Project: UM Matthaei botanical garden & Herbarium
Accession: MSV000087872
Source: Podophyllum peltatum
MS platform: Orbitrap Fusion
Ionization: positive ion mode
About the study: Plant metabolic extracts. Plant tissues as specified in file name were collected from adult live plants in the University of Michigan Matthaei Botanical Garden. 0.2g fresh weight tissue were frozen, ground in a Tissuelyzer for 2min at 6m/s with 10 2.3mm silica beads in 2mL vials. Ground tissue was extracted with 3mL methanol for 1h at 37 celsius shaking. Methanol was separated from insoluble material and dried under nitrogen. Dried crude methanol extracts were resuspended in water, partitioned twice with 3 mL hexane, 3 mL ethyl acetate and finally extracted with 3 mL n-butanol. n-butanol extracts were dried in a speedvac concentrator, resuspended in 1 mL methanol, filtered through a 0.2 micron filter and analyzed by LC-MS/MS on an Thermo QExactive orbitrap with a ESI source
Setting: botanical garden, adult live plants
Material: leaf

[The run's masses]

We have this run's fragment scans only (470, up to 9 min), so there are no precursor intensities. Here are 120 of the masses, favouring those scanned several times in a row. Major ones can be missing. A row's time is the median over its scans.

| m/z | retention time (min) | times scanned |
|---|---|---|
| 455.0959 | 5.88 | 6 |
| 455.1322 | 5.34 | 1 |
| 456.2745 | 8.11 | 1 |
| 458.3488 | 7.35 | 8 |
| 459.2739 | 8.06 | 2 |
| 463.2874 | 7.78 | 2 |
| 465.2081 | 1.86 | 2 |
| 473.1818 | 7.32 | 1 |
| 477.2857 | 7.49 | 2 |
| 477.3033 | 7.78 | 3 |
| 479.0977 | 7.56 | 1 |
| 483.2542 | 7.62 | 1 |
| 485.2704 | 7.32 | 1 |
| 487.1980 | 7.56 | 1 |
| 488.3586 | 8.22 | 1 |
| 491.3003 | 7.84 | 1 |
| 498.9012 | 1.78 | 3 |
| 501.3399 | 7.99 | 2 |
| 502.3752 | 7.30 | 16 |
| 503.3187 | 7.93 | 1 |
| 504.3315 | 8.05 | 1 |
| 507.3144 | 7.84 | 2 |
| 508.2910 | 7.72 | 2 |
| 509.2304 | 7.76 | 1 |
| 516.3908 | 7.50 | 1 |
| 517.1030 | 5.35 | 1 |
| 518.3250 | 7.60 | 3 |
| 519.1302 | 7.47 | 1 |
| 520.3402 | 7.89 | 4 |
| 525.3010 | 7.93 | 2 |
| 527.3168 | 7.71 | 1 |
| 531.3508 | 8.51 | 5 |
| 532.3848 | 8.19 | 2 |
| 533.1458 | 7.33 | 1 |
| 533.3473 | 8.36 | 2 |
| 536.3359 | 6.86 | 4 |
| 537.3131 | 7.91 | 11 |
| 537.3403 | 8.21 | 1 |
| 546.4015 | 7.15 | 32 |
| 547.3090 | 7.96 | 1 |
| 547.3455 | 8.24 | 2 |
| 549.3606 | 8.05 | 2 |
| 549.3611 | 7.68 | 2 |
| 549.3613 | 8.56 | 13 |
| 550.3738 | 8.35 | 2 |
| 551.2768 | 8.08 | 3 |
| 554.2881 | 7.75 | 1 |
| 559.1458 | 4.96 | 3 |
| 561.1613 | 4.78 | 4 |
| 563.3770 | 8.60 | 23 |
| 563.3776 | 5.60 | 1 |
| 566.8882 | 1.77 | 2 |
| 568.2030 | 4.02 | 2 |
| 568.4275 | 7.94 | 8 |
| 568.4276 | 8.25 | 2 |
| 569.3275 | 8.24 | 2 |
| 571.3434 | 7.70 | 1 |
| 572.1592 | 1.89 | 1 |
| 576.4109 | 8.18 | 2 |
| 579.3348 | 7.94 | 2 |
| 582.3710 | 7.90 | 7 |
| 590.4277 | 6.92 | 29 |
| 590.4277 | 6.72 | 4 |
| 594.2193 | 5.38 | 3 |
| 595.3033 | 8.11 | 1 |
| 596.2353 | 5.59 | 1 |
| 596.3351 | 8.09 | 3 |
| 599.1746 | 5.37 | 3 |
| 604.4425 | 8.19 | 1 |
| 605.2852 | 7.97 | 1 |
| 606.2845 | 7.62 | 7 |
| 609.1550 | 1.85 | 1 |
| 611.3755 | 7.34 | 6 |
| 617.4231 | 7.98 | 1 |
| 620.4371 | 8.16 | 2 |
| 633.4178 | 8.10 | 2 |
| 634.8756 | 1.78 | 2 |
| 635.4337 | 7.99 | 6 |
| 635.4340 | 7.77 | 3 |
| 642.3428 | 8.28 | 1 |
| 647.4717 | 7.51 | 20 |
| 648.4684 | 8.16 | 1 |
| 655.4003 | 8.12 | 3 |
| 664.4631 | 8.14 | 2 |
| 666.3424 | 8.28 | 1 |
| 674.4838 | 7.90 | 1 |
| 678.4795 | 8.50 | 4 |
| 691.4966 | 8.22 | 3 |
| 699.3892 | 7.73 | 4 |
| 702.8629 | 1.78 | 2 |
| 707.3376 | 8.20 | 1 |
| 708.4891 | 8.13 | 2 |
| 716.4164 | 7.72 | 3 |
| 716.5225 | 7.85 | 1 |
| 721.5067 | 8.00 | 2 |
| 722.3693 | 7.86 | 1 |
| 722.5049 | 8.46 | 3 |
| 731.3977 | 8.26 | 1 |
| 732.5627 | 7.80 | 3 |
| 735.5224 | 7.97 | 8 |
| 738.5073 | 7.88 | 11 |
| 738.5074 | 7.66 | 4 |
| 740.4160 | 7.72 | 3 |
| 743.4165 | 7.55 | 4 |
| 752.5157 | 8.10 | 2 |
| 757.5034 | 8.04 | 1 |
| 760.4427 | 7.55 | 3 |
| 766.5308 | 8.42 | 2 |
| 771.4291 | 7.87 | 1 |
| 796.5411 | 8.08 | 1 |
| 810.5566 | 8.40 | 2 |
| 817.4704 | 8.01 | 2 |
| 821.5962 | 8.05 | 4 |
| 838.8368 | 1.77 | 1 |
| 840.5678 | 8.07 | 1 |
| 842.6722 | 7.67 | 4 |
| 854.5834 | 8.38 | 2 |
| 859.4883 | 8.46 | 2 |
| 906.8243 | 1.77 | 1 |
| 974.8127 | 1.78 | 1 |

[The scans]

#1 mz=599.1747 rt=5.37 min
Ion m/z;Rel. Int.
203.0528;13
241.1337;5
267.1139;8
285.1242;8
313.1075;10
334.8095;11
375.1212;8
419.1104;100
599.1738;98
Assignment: [M+Na]+ of C28H32O13; a weak lead is beta-Peltatin-5-o-glucopyranoside, COc1cc(C2c3cc4c(c(OC5OC(CO)C(O)C(O)C5O)c3CC3COC(=O)C32)OCO4)cc(OC)c1OC or something close to it. (p = 0.64).
Chance of each structure for C28H32O13 [M+Na]+:
  beta-Peltatin-5-o-glucopyranoside, COc1cc(C2c3cc4c(c(OC5OC(CO)C(O)C(O)C5O)c3CC3COC(=O)C32)OCO4)cc(OC)c1OC, p=0.28
  Podophyllotoxin, glucoside, COc1cc(C2c3cc4c(cc3C(OC3OC(CO)C(O)C(O)C3O)C3COC(=O)C23)OCO4)cc(OC)c1OC, p=0.19
  none of these, p=0.53
Assigned peaks:
  599.1738: C28H32NaO13+ precursor
  419.1104: C22H20NaO7+
  313.1075: C18H17O5+
  285.1242: C19H18NaO+
  203.0528: C6H12NaO6+

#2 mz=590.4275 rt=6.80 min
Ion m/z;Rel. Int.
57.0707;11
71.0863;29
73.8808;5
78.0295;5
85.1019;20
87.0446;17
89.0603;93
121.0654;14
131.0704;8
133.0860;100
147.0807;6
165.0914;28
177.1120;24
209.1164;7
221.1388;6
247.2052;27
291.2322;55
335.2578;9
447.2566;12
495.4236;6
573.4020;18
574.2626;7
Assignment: [M+NH4]+ of C31H56O9; a weak lead is CCCCCCCCCc1ccc(OCCOCCOCCOCCOCCOCCOCCOCCO)cc1 or something close to it. (p = 0.53). Class: Phenol ethers.
Chance of each structure for C31H56O9 [M+NH4]+:
  CCCCCCCCCc1ccc(OCCOCCOCCOCCOCCOCCOCCOCCO)cc1, p=0.42
  CCCCCCC(C)(C)c1ccc(OCCOCCOCCOCCOCCOCCOCCOCCO)cc1, p=0.07
  CCC(C)CCC(CC)c1ccc(OCCOCCOCCOCCOCCOCCOCCOCCO)cc1, p=0.03
  none of these, p=0.48
Assigned peaks:
  573.4020: C31H57O9+ (loss of NH3)
  291.2322: C19H31O2+
  247.2052: C17H27O+
  209.1164: C12H17O3+
  165.0914: C10H13O2+
  147.0807: C10H11O+
  131.0704: C6H11O3+
  121.0654: C8H9O+
  87.0446: C4H7O2+
  85.1019: C6H13+
  71.0863: C5H11+
  57.0707: C4H9+

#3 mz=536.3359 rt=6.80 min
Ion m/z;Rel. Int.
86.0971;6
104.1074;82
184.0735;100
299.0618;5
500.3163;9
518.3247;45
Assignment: Tentatively the lipid LPC 18:2;O (C26H50NO8P, [M+H]+). (p = 0.94).
Assigned peaks:
  518.3247: C26H49NO7P+ (loss of H2O)
  500.3163: C26H47NO6P+ (loss of 2 H2O)
  184.0735: C5H15NO4P+
  104.1074: C5H14NO+
  86.0971: C5H12N+

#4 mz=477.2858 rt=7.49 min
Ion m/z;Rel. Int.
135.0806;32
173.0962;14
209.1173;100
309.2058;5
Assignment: Likely CCCCOCCOCC(O)COc1ccc(C(C)(C)c2ccc(OCC(O)CO)cc2)cc1 (C27H40O7, [M+H]+). (p = 0.73). Class: Benzene and substituted derivatives.
Chance of each structure for C27H40O7 [M+H]+:
  CCCCOCCOCC(O)COc1ccc(C(C)(C)c2ccc(OCC(O)CO)cc2)cc1, p=0.73
  none of these, p=0.27
Assigned peaks:
  309.2058: C18H29O4+
  209.1173: C12H17O3+ (*C(C)(C)c1ccc(OCC(O)CO)cc1)
  173.0962: C12H13O+
  135.0806: C9H11O+

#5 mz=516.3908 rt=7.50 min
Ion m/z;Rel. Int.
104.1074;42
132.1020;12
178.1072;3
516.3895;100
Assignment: [M+H]+ of C28H53NO7; a weak lead is LDGCC 18:1, CCCCCCCCC=CCCCCCCCC(=O)OCC(O)COC(OCC[N+](C)(C)C)C(=O)[O-] or something close to it. (p = 0.63).
Assigned peaks:
  516.3895: C28H54NO7+ precursor
  178.1072: C7H16NO4+
  132.1020: C6H14NO2+
  104.1074: C5H14NO+

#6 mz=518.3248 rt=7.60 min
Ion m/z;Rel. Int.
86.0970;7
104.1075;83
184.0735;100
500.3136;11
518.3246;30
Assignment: lysophosphatidylcholine; LPC 18:3; C26H48NO7P; [M+H]+.
Assigned peaks:
  518.3246: C26H49NO7P+ precursor
  500.3136: C26H47NO6P+ (loss of H2O)
  184.0735: C5H15NO4P+
  104.1075: C5H14NO+
  86.0970: C5H12N+

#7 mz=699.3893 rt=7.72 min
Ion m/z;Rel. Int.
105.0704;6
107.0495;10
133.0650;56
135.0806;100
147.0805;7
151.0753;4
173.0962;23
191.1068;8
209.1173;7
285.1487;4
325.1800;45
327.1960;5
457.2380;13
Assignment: [M+H]+ of C43H54O8; a weak lead is CCCCOCC(O)COc1ccc(C(C)(C)c2ccc(OCC(O)COc3ccc(C(C)(C)c4ccc(OCC5CO5)cc4)cc3)cc2)cc1 or something close to it. (p = 0.52). Class: Benzene and substituted derivatives.
Chance of each structure for C43H54O8 [M+H]+:
  CCCCOCC(O)COc1ccc(C(C)(C)c2ccc(OCC(O)COc3ccc(C(C)(C)c4ccc(OCC5CO5)cc4)cc3)cc2)cc1, p=0.40
  CC(C)COCC(O)COc1ccc(C(C)(C)c2ccc(OCC(O)COc3ccc(C(C)(C)c4ccc(OCC5CO5)cc4)cc3)cc2)cc1, p=0.12
  none of these, p=0.48
Assigned peaks:
  457.2380: C30H33O4+
  327.1960: C21H27O3+
  325.1800: C21H25O3+
  285.1487: C18H21O3+
  209.1173: C12H17O3+
  191.1068: C12H15O2+
  173.0962: C12H13O+
  151.0753: C9H11O2+
  147.0805: C10H11O+
  135.0806: C9H11O+
  133.0650: C9H9O+
  107.0495: C7H7O+
  105.0704: C8H9+

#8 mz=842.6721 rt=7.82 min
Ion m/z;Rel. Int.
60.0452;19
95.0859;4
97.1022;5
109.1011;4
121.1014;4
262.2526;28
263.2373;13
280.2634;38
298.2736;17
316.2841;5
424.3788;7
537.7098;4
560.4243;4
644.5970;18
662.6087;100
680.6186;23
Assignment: Tentatively the lipid HexCer 42:2;O4 (C48H91NO10, [M+H]+). (p = 0.70).
Assigned peaks:
  680.6186: C42H82NO5+
  662.6087: C42H80NO4+
  644.5970: C42H78NO3+
  424.3788: C26H50NO3+
  316.2841: C18H38NO3+
  298.2736: C18H36NO2+
  280.2634: C18H34NO+
  263.2373: C18H31O+
  262.2526: C18H32N+
  121.1014: C9H13+
  109.1011: C8H13+
  97.1022: C7H13+
  95.0859: C7H11+
  60.0452: C2H6NO+

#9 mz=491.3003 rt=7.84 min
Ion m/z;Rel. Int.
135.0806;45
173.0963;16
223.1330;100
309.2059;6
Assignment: Likely CCCCOCCOCC(O)COc1ccc(C(C)(C)c2ccc(OCC(O)COC)cc2)cc1 (C28H42O7, [M+H]+). (p = 0.76). Class: Benzene and substituted derivatives.
Chance of each structure for C28H42O7 [M+H]+:
  CCCCOCCOCC(O)COc1ccc(C(C)(C)c2ccc(OCC(O)COC)cc2)cc1, p=0.76
  none of these, p=0.24
Assigned peaks:
  309.2059: C18H29O4+ (*C(C)(C)c1ccc(OCC(O)COCCOCCCC)cc1)
  223.1330: C13H19O3+ (*C(C)(C)c1ccc(OCC(O)COC)cc1)
  173.0963: C12H13O+
  135.0806: C9H11O+

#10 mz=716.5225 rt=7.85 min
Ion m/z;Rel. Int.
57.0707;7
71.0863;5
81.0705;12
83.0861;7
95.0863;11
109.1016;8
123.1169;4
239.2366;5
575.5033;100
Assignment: [M+H]+ of PE 34:2, C39H74NO8P (rule-based lipid annotation). Sum composition; the individual chains are not resolved.
Assigned peaks:
  575.5033: C37H67O4+
  239.2366: C16H31O+
  123.1169: C9H15+
  109.1016: C8H13+
  95.0863: C7H11+
  83.0861: C6H11+
  81.0705: C6H9+
  71.0863: C5H11+
  57.0707: C4H9+

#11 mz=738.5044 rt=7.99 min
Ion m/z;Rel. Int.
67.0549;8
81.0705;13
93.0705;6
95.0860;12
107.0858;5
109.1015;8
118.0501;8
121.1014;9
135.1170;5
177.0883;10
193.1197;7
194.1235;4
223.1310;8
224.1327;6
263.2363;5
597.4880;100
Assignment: Comes out with scan 10, and together they fit one molecule, C39H74NO8P, as [M+H]+ there and [M+Na]+ here. From this scan alone: phosphatidylethanolamine; PE 36:5; C41H72NO8P; [M+H]+. Only the total of carbons and double bonds is known.
Assigned peaks:
  597.4880: C39H65O4+
  263.2363: C18H31O+
  135.1170: C10H15+
  121.1014: C9H13+
  118.0501: C4H8NO3+
  109.1015: C8H13+
  107.0858: C8H11+
  95.0860: C7H11+
  93.0705: C7H9+
  81.0705: C6H9+
  67.0549: C5H7+

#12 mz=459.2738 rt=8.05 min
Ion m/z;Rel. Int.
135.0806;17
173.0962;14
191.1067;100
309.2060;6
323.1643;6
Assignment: Likely CCCCOCCOCC(O)COc1ccc(C(C)(C)c2ccc(OCC3CO3)cc2)cc1 (C27H38O6, [M+H]+). (p = 0.71). Class: Benzene and substituted derivatives.
Chance of each structure for C27H38O6 [M+H]+:
  CCCCOCCOCC(O)COc1ccc(C(C)(C)c2ccc(OCC3CO3)cc2)cc1, p=0.71
  none of these, p=0.29
Assigned peaks:
  309.2060: C18H29O4+ (*C(C)(C)c1ccc(OCC(O)COCCOCCCC)cc1)
  191.1067: C12H15O2+ (*C(C)(C)c1ccc(OCC2CO2)cc1)
  173.0962: C12H13O+
  135.0806: C9H11O+

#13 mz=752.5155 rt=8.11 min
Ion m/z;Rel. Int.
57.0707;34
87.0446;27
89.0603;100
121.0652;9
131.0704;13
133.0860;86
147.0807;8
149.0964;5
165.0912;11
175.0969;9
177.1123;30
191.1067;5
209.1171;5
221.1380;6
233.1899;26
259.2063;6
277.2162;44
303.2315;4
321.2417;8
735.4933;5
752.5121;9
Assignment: Likely CC(C)(C)CC(C)(C)c1ccc(OCCOCCOCCOCCOCCOCCOCCOCCOCCOCCOCCOCCO)cc1 (C38H70O13, [M+NH4]+). (p = 0.73). Class: Benzene and substituted derivatives.
Chance of each structure for C38H70O13 [M+NH4]+:
  CC(C)(C)CC(C)(C)c1ccc(OCCOCCOCCOCCOCCOCCOCCOCCOCCOCCOCCOCCO)cc1, p=0.73
  CCCCCCCCc1ccc(OCCOCCOCCOCCOCCOCCOCCOCCOCCOCCOCCOCCO)cc1, p=0.04
  none of these, p=0.23
Assigned peaks:
  752.5121: C38H74NO13+ precursor
  735.4933: C38H71O13+ (loss of NH3)
  321.2417: C20H33O3+ (*CCOCCOCCOc1ccc(C(C)(C)CC(C)(C)C)cc1)
  303.2315: C20H31O2+
  277.2162: C18H29O2+ (*CCOCCOc1ccc(C(C)(C)CC(C)(C)C)cc1)
  259.2063: C18H27O+
  233.1899: C16H25O+ (*CCOc1ccc(C(C)(C)CC(C)(C)C)cc1)
  221.1380: C10H21O5+ (*CCOCCOCCOCCOCCO)
  209.1171: C12H17O3+
  191.1067: C12H15O2+
  177.1123: C8H17O4+ (*CCOCCOCCOCCO)
  175.0969: C8H15O4+
  165.0912: C10H13O2+
  149.0964: C10H13O+
  147.0807: C10H11O+
  133.0860: C6H13O3+ (*CCOCCOCCO)
  131.0704: C6H11O3+
  121.0652: C8H9O+
  89.0603: C4H9O2+ (*CCOCCO)
  87.0446: C4H7O2+
  57.0707: C4H9+ (*C(C)(C)C)

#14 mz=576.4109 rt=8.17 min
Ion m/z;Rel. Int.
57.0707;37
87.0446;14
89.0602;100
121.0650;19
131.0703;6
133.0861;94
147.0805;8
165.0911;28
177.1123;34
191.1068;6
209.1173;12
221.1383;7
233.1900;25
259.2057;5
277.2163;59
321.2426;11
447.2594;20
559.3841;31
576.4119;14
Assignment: [M+NH4]+ of C30H54O9; best candidate, uncertain: Anapoe-X-114, CC(C)(C)CC(C)(C)c1ccc(OCCOCCOCCOCCOCCOCCOCCOCCO)cc1. (p = 0.54).
Chance of each structure for C30H54O9 [M+NH4]+:
  Anapoe-X-114, CC(C)(C)CC(C)(C)c1ccc(OCCOCCOCCOCCOCCOCCOCCOCCO)cc1, p=0.54
  CCCCCCCCc1ccc(OCCOCCOCCOCCOCCOCCOCCOCCO)cc1, p=0.11
  none of these, p=0.35
Assigned peaks:
  576.4119: C30H58NO9+ precursor
  559.3841: C30H55O9+ (loss of NH3)
  447.2594: C22H39O9+
  277.2163: C18H29O2+
  259.2057: C18H27O+
  233.1900: C16H25O+
  221.1383: C10H21O5+
  209.1173: C12H17O3+
  191.1068: C12H15O2+
  177.1123: C8H17O4+
  165.0911: C10H13O2+
  147.0805: C10H11O+
  133.0861: C6H13O3+
  131.0703: C6H11O3+
  121.0650: C8H9O+
  89.0602: C4H9O2+
  87.0446: C4H7O2+
  57.0707: C4H9+

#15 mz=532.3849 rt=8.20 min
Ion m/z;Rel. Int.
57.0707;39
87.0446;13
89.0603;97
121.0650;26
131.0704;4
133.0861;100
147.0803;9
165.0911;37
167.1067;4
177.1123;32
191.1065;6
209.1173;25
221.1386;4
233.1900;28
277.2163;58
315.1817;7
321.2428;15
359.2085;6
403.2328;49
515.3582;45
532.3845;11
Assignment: Likely CC(C)(C)CC(C)(C)c1ccc(OCCOCCOCCOCCOCCOCCOCCO)cc1 (C28H50O8, [M+NH4]+). (p = 0.79). Class: Benzene and substituted derivatives.
Chance of each structure for C28H50O8 [M+NH4]+:
  CC(C)(C)CC(C)(C)c1ccc(OCCOCCOCCOCCOCCOCCOCCO)cc1, p=0.79
  none of these, p=0.21
Assigned peaks:
  532.3845: C28H54NO8+ precursor
  515.3582: C28H51O8+ (loss of NH3)
  403.2328: C20H35O8+ (*c1ccc(OCCOCCOCCOCCOCCOCCOCCO)cc1)
  359.2085: C18H31O7+
  315.1817: C16H27O6+
  277.2163: C18H29O2+ (*CCOCCOc1ccc(C(C)(C)CC(C)(C)C)cc1)
  233.1900: C16H25O+ (*CCOc1ccc(C(C)(C)CC(C)(C)C)cc1)
  209.1173: C12H17O3+
  191.1065: C12H15O2+
  167.1067: C10H15O2+
  165.0911: C10H13O2+
  147.0803: C10H11O+
  131.0704: C6H11O3+
  121.0650: C8H9O+
  87.0446: C4H7O2+
  57.0707: C4H9+ (*C(C)(C)C)

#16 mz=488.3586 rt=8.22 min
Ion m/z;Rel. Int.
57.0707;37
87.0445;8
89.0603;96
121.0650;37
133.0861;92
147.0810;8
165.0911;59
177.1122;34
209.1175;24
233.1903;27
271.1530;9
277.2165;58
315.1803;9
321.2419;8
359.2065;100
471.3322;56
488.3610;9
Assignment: Likely CC(C)(C)CC(C)(C)c1ccc(OCCOCCOCCOCCOCCOCCO)cc1 (C26H46O7, [M+NH4]+). (p = 0.78). Class: Benzene and substituted derivatives.
Chance of each structure for C26H46O7 [M+NH4]+:
  CC(C)(C)CC(C)(C)c1ccc(OCCOCCOCCOCCOCCOCCO)cc1, p=0.78
  none of these, p=0.22
Assigned peaks:
  488.3610: C26H50NO7+ precursor
  471.3322: C26H47O7+ (loss of NH3)
  359.2065: C18H31O7+ (*c1ccc(OCCOCCOCCOCCOCCOCCO)cc1)
  315.1803: C16H27O6+
  271.1530: C14H23O5+
  233.1903: C16H25O+ (*CCOc1ccc(C(C)(C)CC(C)(C)C)cc1)
  209.1175: C12H17O3+
  165.0911: C10H13O2+
  147.0810: C10H11O+
  121.0650: C8H9O+
  87.0445: C4H7O2+
  57.0707: C4H9+ (*C(C)(C)C)

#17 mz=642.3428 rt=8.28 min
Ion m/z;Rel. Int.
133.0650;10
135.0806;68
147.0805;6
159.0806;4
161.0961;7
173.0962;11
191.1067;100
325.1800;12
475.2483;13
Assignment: Likely CC(C)(c1ccc(OCC(O)COc2ccc(C(C)(C)c3ccc(OCC4CO4)cc3)cc2)cc1)c1ccc(OCC2CO2)cc1 (C39H44O7, [M+NH4]+). (p = 0.70). Class: Benzene and substituted derivatives.
Chance of each structure for C39H44O7 [M+NH4]+:
  CC(C)(c1ccc(OCC(O)COc2ccc(C(C)(C)c3ccc(OCC4CO4)cc3)cc2)cc1)c1ccc(OCC2CO2)cc1, p=0.70
  none of these, p=0.30
Assigned peaks:
  475.2483: C30H35O5+
  325.1800: C21H25O3+
  191.1067: C12H15O2+ (*C(C)(C)c1ccc(OCC2CO2)cc1)
  173.0962: C12H13O+
  161.0961: C11H13O+
  159.0806: C11H11O+
  147.0805: C10H11O+
  135.0806: C9H11O+
  133.0650: C9H9O+

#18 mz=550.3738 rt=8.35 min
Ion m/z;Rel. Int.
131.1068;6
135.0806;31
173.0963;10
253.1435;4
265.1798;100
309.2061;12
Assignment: [M+NH4]+ of C31H48O7; best candidate, uncertain: CCCCOCCOCC(O)COc1ccc(C(C)(C)c2ccc(OCC(O)COCCCC)cc2)cc1. (p = 0.65). Class: Benzene and substituted derivatives.
Chance of each structure for C31H48O7 [M+NH4]+:
  CCCCOCCOCC(O)COc1ccc(C(C)(C)c2ccc(OCC(O)COCCCC)cc2)cc1, p=0.65
  CC(C)COCCOCC(O)COc1ccc(C(C)(C)c2ccc(OCC(O)COCC(C)C)cc2)cc1 (in silico), p=0.03
  none of these, p=0.32
Assigned peaks:
  309.2061: C18H29O4+
  265.1798: C16H25O3+
  253.1435: C14H21O4+
  173.0963: C12H13O+
  135.0806: C9H11O+
  131.1068: C7H15O2+

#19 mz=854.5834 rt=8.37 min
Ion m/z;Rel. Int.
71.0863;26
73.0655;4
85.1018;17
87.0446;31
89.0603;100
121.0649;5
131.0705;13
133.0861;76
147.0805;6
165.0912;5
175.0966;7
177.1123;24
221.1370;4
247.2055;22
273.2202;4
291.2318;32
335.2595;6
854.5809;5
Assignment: [M+NH4]+ of C43H80O15; a weak lead is CCCCCCCCCc1ccc(OCCOCCOCCOCCOCCOCCOCCOCCOCCOCCOCCOCCOCCOCCO)cc1 or something close to it. (p = 0.52). Class: Phenol ethers.
Chance of each structure for C43H80O15 [M+NH4]+:
  CCCCCCCCCc1ccc(OCCOCCOCCOCCOCCOCCOCCOCCOCCOCCOCCOCCOCCOCCO)cc1, p=0.33
  CCC(C)CCC(CC)c1ccc(OCCOCCOCCOCCOCCOCCOCCOCCOCCOCCOCCOCCOCCOCCO)cc1, p=0.06
  CCCCCCC(C)(C)c1ccc(OCCOCCOCCOCCOCCOCCOCCOCCOCCOCCOCCOCCOCCOCCO)cc1, p=0.04
  none of these, p=0.57
Assigned peaks:
  854.5809: C43H84NO15+ precursor
  335.2595: C21H35O3+
  291.2318: C19H31O2+
  273.2202: C19H29O+
  247.2055: C17H27O+
  177.1123: C8H17O4+
  175.0966: C8H15O4+
  165.0912: C10H13O2+
  147.0805: C10H11O+
  133.0861: C6H13O3+
  131.0705: C6H11O3+
  121.0649: C8H9O+
  89.0603: C4H9O2+
  87.0446: C4H7O2+
  85.1018: C6H13+
  73.0655: C4H9O+
  71.0863: C5H11+

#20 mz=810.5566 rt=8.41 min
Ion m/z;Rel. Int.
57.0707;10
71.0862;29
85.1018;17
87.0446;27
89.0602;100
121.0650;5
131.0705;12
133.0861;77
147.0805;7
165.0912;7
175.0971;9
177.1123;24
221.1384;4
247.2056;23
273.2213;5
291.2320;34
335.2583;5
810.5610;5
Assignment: [M+NH4]+ of C41H76O14; a weak lead is CCCCCCCCCc1ccc(OCCOCCOCCOCCOCCOCCOCCOCCOCCOCCOCCOCCOCCO)cc1 or something close to it. (p = 0.52).
Chance of each structure for C41H76O14 [M+NH4]+:
  CCCCCCCCCc1ccc(OCCOCCOCCOCCOCCOCCOCCOCCOCCOCCOCCOCCOCCO)cc1, p=0.23
  CCCCCCC(C)(C)c1ccc(OCCOCCOCCOCCOCCOCCOCCOCCOCCOCCOCCOCCOCCO)cc1, p=0.05
  CCC(C)CCC(CC)c1ccc(OCCOCCOCCOCCOCCOCCOCCOCCOCCOCCOCCOCCOCCO)cc1, p=0.05
  CCCCCC(C)(CC)c1ccc(OCCOCCOCCOCCOCCOCCOCCOCCOCCOCCOCCOCCOCCO)cc1, p=0.03
  none of these, p=0.64
Assigned peaks:
  810.5610: C41H80NO14+ precursor
  335.2583: C21H35O3+
  291.2320: C19H31O2+
  273.2213: C19H29O+
  247.2056: C17H27O+
  221.1384: C10H21O5+
  177.1123: C8H17O4+
  175.0971: C8H15O4+
  165.0912: C10H13O2+
  147.0805: C10H11O+
  133.0861: C6H13O3+
  131.0705: C6H11O3+
  121.0650: C8H9O+
  89.0602: C4H9O2+
  87.0446: C4H7O2+
  85.1018: C6H13+
  71.0862: C5H11+
  57.0707: C4H9+

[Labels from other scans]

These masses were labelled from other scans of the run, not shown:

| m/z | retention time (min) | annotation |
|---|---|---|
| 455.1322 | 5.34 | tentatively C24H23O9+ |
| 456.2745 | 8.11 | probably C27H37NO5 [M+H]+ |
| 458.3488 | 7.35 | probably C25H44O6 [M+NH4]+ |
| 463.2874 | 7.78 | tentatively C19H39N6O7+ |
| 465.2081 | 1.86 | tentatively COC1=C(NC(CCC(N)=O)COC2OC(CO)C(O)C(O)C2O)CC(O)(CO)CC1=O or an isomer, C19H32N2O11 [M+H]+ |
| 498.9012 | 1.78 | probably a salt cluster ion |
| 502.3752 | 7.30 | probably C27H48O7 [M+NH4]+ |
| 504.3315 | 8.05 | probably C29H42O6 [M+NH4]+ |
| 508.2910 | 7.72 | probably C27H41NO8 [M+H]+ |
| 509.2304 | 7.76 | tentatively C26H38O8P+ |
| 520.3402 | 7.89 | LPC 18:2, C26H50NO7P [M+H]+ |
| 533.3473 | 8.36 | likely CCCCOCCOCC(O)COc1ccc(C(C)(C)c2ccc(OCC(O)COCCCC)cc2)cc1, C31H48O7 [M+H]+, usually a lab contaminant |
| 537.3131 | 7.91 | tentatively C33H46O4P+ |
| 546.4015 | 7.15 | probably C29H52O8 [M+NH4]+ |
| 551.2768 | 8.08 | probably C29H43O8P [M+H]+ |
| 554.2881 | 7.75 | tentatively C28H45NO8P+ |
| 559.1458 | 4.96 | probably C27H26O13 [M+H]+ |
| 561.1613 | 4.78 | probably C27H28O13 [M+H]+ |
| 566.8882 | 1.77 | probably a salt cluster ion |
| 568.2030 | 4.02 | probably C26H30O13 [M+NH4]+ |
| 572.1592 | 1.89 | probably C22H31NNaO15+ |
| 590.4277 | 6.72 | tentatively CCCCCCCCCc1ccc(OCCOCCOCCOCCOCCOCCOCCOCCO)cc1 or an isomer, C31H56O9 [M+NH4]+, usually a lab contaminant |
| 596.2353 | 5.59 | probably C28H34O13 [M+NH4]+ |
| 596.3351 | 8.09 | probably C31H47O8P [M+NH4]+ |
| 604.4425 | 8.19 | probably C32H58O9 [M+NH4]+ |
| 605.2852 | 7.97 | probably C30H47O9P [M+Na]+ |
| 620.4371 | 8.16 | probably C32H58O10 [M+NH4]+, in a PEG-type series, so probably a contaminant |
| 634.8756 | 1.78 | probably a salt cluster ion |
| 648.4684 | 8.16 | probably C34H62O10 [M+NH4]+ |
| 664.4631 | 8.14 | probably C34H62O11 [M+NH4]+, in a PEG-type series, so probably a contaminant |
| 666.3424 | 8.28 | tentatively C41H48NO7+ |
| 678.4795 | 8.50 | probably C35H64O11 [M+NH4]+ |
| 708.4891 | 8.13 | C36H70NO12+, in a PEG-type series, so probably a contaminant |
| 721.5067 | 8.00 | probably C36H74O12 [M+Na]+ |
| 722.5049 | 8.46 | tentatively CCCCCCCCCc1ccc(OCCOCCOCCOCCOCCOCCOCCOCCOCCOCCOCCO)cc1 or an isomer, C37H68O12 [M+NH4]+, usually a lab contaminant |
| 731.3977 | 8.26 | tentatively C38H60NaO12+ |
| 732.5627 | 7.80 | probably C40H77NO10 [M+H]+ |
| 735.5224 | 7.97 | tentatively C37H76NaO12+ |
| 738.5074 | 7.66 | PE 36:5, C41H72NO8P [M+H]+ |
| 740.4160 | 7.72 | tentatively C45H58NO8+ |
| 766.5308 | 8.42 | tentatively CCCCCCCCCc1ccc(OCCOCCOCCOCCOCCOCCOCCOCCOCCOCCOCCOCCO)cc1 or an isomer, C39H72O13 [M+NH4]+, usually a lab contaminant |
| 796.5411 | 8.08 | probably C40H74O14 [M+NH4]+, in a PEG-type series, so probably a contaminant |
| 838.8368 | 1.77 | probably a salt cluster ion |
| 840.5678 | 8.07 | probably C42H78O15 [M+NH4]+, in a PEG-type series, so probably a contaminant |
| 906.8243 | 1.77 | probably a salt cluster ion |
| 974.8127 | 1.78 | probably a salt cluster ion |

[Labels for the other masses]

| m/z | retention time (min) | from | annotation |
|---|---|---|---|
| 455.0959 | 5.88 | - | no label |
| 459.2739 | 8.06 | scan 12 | likely CCCCOCCOCC(O)COc1ccc(C(C)(C)c2ccc(OCC3CO3)cc2)cc1, C27H38O6 [M+H]+, usually a lab contaminant |
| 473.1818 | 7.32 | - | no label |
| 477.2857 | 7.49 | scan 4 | likely CCCCOCCOCC(O)COc1ccc(C(C)(C)c2ccc(OCC(O)CO)cc2)cc1, C27H40O7 [M+H]+, usually a lab contaminant |
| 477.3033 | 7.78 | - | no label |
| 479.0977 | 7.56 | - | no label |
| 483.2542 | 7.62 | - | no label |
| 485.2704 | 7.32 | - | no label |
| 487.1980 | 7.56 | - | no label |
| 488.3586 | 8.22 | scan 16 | likely CC(C)(C)CC(C)(C)c1ccc(OCCOCCOCCOCCOCCOCCO)cc1, C26H46O7 [M+NH4]+, usually a lab contaminant |
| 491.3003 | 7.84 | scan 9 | likely CCCCOCCOCC(O)COc1ccc(C(C)(C)c2ccc(OCC(O)COC)cc2)cc1, C28H42O7 [M+H]+ |
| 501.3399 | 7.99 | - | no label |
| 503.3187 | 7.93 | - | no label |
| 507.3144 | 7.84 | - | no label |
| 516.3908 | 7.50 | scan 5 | tentatively LDGCC 18:1 or an isomer, C28H53NO7 [M+H]+ |
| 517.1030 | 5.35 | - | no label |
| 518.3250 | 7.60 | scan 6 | LPC 18:3, C26H48NO7P [M+H]+ |
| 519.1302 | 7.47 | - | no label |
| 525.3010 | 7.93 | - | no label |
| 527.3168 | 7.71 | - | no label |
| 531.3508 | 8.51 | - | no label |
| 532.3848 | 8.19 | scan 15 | likely CC(C)(C)CC(C)(C)c1ccc(OCCOCCOCCOCCOCCOCCOCCO)cc1, C28H50O8 [M+NH4]+, usually a lab contaminant |
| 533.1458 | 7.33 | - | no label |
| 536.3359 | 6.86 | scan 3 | tentatively LPC 18:2;O, C26H50NO8P [M+H]+ |
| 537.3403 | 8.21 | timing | probably [M+Na]+ of the molecule that gives 532.3848 (C28H50O8), usually a lab contaminant |
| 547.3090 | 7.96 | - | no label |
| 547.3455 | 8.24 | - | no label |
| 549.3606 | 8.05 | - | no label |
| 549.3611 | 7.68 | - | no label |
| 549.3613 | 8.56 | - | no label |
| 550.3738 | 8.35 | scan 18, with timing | probably [M+NH4]+ of the molecule that gives 533.3473 (C31H48O7), usually a lab contaminant |
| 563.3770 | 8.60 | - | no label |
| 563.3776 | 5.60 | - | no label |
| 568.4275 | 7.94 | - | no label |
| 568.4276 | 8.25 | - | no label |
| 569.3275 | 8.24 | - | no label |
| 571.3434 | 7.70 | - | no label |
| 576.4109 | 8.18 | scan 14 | tentatively Anapoe-X-114, C30H54O9 [M+NH4]+, usually a lab contaminant |
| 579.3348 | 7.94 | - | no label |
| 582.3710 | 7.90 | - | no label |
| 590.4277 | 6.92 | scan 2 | tentatively CCCCCCCCCc1ccc(OCCOCCOCCOCCOCCOCCOCCOCCO)cc1 or an isomer, C31H56O9 [M+NH4]+, usually a lab contaminant |
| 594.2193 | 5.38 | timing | probably [M+NH4]+ of the molecule that gives 599.1746 (tentatively beta-Peltatin-5-o-glucopyranoside or an isomer) |
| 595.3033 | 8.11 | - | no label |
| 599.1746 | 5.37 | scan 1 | tentatively beta-Peltatin-5-o-glucopyranoside or an isomer, C28H32O13 [M+Na]+ |
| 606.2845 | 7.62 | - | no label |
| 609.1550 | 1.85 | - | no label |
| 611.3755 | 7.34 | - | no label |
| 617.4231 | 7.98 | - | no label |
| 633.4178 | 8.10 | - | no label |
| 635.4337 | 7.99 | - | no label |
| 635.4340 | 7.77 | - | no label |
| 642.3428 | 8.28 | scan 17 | likely CC(C)(c1ccc(OCC(O)COc2ccc(C(C)(C)c3ccc(OCC4CO4)cc3)cc2)cc1)c1ccc(OCC2CO2)cc1, C39H44O7 [M+NH4]+, usually a lab contaminant |
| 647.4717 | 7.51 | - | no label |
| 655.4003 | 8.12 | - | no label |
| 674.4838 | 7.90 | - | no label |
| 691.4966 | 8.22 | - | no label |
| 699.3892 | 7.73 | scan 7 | tentatively CCCCOCC(O)COc1ccc(C(C)(C)c2ccc(OCC(O)COc3ccc(C(C)(C)c4ccc(OCC5CO5)cc4)cc3)cc2)cc1 or an isomer, C43H54O8 [M+H]+ |
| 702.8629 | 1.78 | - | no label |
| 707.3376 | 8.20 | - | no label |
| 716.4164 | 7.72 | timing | probably [M+NH4]+ of the molecule that gives 699.3892 (C43H54O8) |
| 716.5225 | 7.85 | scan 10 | PE 34:2, C39H74NO8P [M+H]+ |
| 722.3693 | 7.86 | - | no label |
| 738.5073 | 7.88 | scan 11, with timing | PE 36:5, C41H72NO8P [M+H]+, though it may just be [M+Na]+ of the molecule that gives 716.5225 (PE 34:2) |
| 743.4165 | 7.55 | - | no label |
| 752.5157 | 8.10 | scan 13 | likely CC(C)(C)CC(C)(C)c1ccc(OCCOCCOCCOCCOCCOCCOCCOCCOCCOCCOCCOCCO)cc1, C38H70O13 [M+NH4]+, usually a lab contaminant |
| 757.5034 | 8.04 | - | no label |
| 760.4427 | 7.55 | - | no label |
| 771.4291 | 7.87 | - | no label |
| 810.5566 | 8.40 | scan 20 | tentatively CCCCCCCCCc1ccc(OCCOCCOCCOCCOCCOCCOCCOCCOCCOCCOCCOCCOCCO)cc1 or an isomer, C41H76O14 [M+NH4]+, usually a lab contaminant |
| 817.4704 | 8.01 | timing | probably [M+K]+ of the molecule that gives 796.5411 (C40H74O14), in a PEG-type series, so probably a contaminant |
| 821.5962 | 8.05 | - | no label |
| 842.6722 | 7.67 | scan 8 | tentatively HexCer 42:2;O4, C48H91NO10 [M+H]+ |
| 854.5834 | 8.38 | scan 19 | tentatively CCCCCCCCCc1ccc(OCCOCCOCCOCCOCCOCCOCCOCCOCCOCCOCCOCCOCCOCCO)cc1 or an isomer, C43H80O15 [M+NH4]+, usually a lab contaminant |
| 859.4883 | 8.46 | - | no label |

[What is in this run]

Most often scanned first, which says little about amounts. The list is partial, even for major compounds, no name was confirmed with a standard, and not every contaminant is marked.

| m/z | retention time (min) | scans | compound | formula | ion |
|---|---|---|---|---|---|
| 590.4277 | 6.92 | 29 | tentatively CCCCCCCCCc1ccc(OCCOCCOCCOCCOCCOCCOCCOCCO)cc1 or an isomer, usually a lab contaminant | C31H56O9 | [M+NH4]+ |
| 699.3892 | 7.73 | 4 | tentatively CCCCOCC(O)COc1ccc(C(C)(C)c2ccc(OCC(O)COc3ccc(C(C)(C)c4ccc(OCC5CO5)cc4)cc3)cc2)cc1 or an isomer | C43H54O8 | [M+H]+ |
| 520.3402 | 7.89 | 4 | LPC 18:2 | C26H50NO7P | [M+H]+ |
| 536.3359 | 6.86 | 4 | tentatively LPC 18:2;O | C26H50NO8P | [M+H]+ |
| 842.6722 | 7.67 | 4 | tentatively HexCer 42:2;O4 | C48H91NO10 | [M+H]+ |
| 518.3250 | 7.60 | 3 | LPC 18:3 | C26H48NO7P | [M+H]+ |
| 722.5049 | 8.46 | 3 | tentatively CCCCCCCCCc1ccc(OCCOCCOCCOCCOCCOCCOCCOCCOCCOCCOCCO)cc1 or an isomer, usually a lab contaminant | C37H68O12 | [M+NH4]+ |
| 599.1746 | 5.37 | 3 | tentatively beta-Peltatin-5-o-glucopyranoside or an isomer | C28H32O13 | [M+Na]+ |
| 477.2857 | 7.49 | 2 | likely CCCCOCCOCC(O)COc1ccc(C(C)(C)c2ccc(OCC(O)CO)cc2)cc1, usually a lab contaminant | C27H40O7 | [M+H]+ |
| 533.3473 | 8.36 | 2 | likely CCCCOCCOCC(O)COc1ccc(C(C)(C)c2ccc(OCC(O)COCCCC)cc2)cc1, usually a lab contaminant | C31H48O7 | [M+H]+ |
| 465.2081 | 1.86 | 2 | tentatively COC1=C(NC(CCC(N)=O)COC2OC(CO)C(O)C(O)C2O)CC(O)(CO)CC1=O or an isomer | C19H32N2O11 | [M+H]+ |
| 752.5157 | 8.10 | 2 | likely CC(C)(C)CC(C)(C)c1ccc(OCCOCCOCCOCCOCCOCCOCCOCCOCCOCCOCCOCCO)cc1, usually a lab contaminant | C38H70O13 | [M+NH4]+ |
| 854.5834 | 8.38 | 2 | tentatively CCCCCCCCCc1ccc(OCCOCCOCCOCCOCCOCCOCCOCCOCCOCCOCCOCCOCCOCCO)cc1 or an isomer, usually a lab contaminant | C43H80O15 | [M+NH4]+ |
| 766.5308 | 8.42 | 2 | tentatively CCCCCCCCCc1ccc(OCCOCCOCCOCCOCCOCCOCCOCCOCCOCCOCCOCCO)cc1 or an isomer, usually a lab contaminant | C39H72O13 | [M+NH4]+ |
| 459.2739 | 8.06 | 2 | likely CCCCOCCOCC(O)COc1ccc(C(C)(C)c2ccc(OCC3CO3)cc2)cc1, usually a lab contaminant | C27H38O6 | [M+H]+ |
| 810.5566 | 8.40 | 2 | tentatively CCCCCCCCCc1ccc(OCCOCCOCCOCCOCCOCCOCCOCCOCCOCCOCCOCCOCCO)cc1 or an isomer, usually a lab contaminant | C41H76O14 | [M+NH4]+ |
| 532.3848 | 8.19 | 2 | likely CC(C)(C)CC(C)(C)c1ccc(OCCOCCOCCOCCOCCOCCOCCO)cc1, usually a lab contaminant | C28H50O8 | [M+NH4]+ |
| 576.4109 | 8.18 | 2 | tentatively Anapoe-X-114, usually a lab contaminant | C30H54O9 | [M+NH4]+ |
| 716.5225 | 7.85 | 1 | PE 34:2 | C39H74NO8P | [M+H]+ |
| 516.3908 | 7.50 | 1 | tentatively LDGCC 18:1 or an isomer | C28H53NO7 | [M+H]+ |
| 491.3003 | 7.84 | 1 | likely CCCCOCCOCC(O)COc1ccc(C(C)(C)c2ccc(OCC(O)COC)cc2)cc1 | C28H42O7 | [M+H]+ |
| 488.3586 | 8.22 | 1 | likely CC(C)(C)CC(C)(C)c1ccc(OCCOCCOCCOCCOCCOCCO)cc1, usually a lab contaminant | C26H46O7 | [M+NH4]+ |
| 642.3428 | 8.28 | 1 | likely CC(C)(c1ccc(OCC(O)COc2ccc(C(C)(C)c3ccc(OCC4CO4)cc3)cc2)cc1)c1ccc(OCC2CO2)cc1, usually a lab contaminant | C39H44O7 | [M+NH4]+ |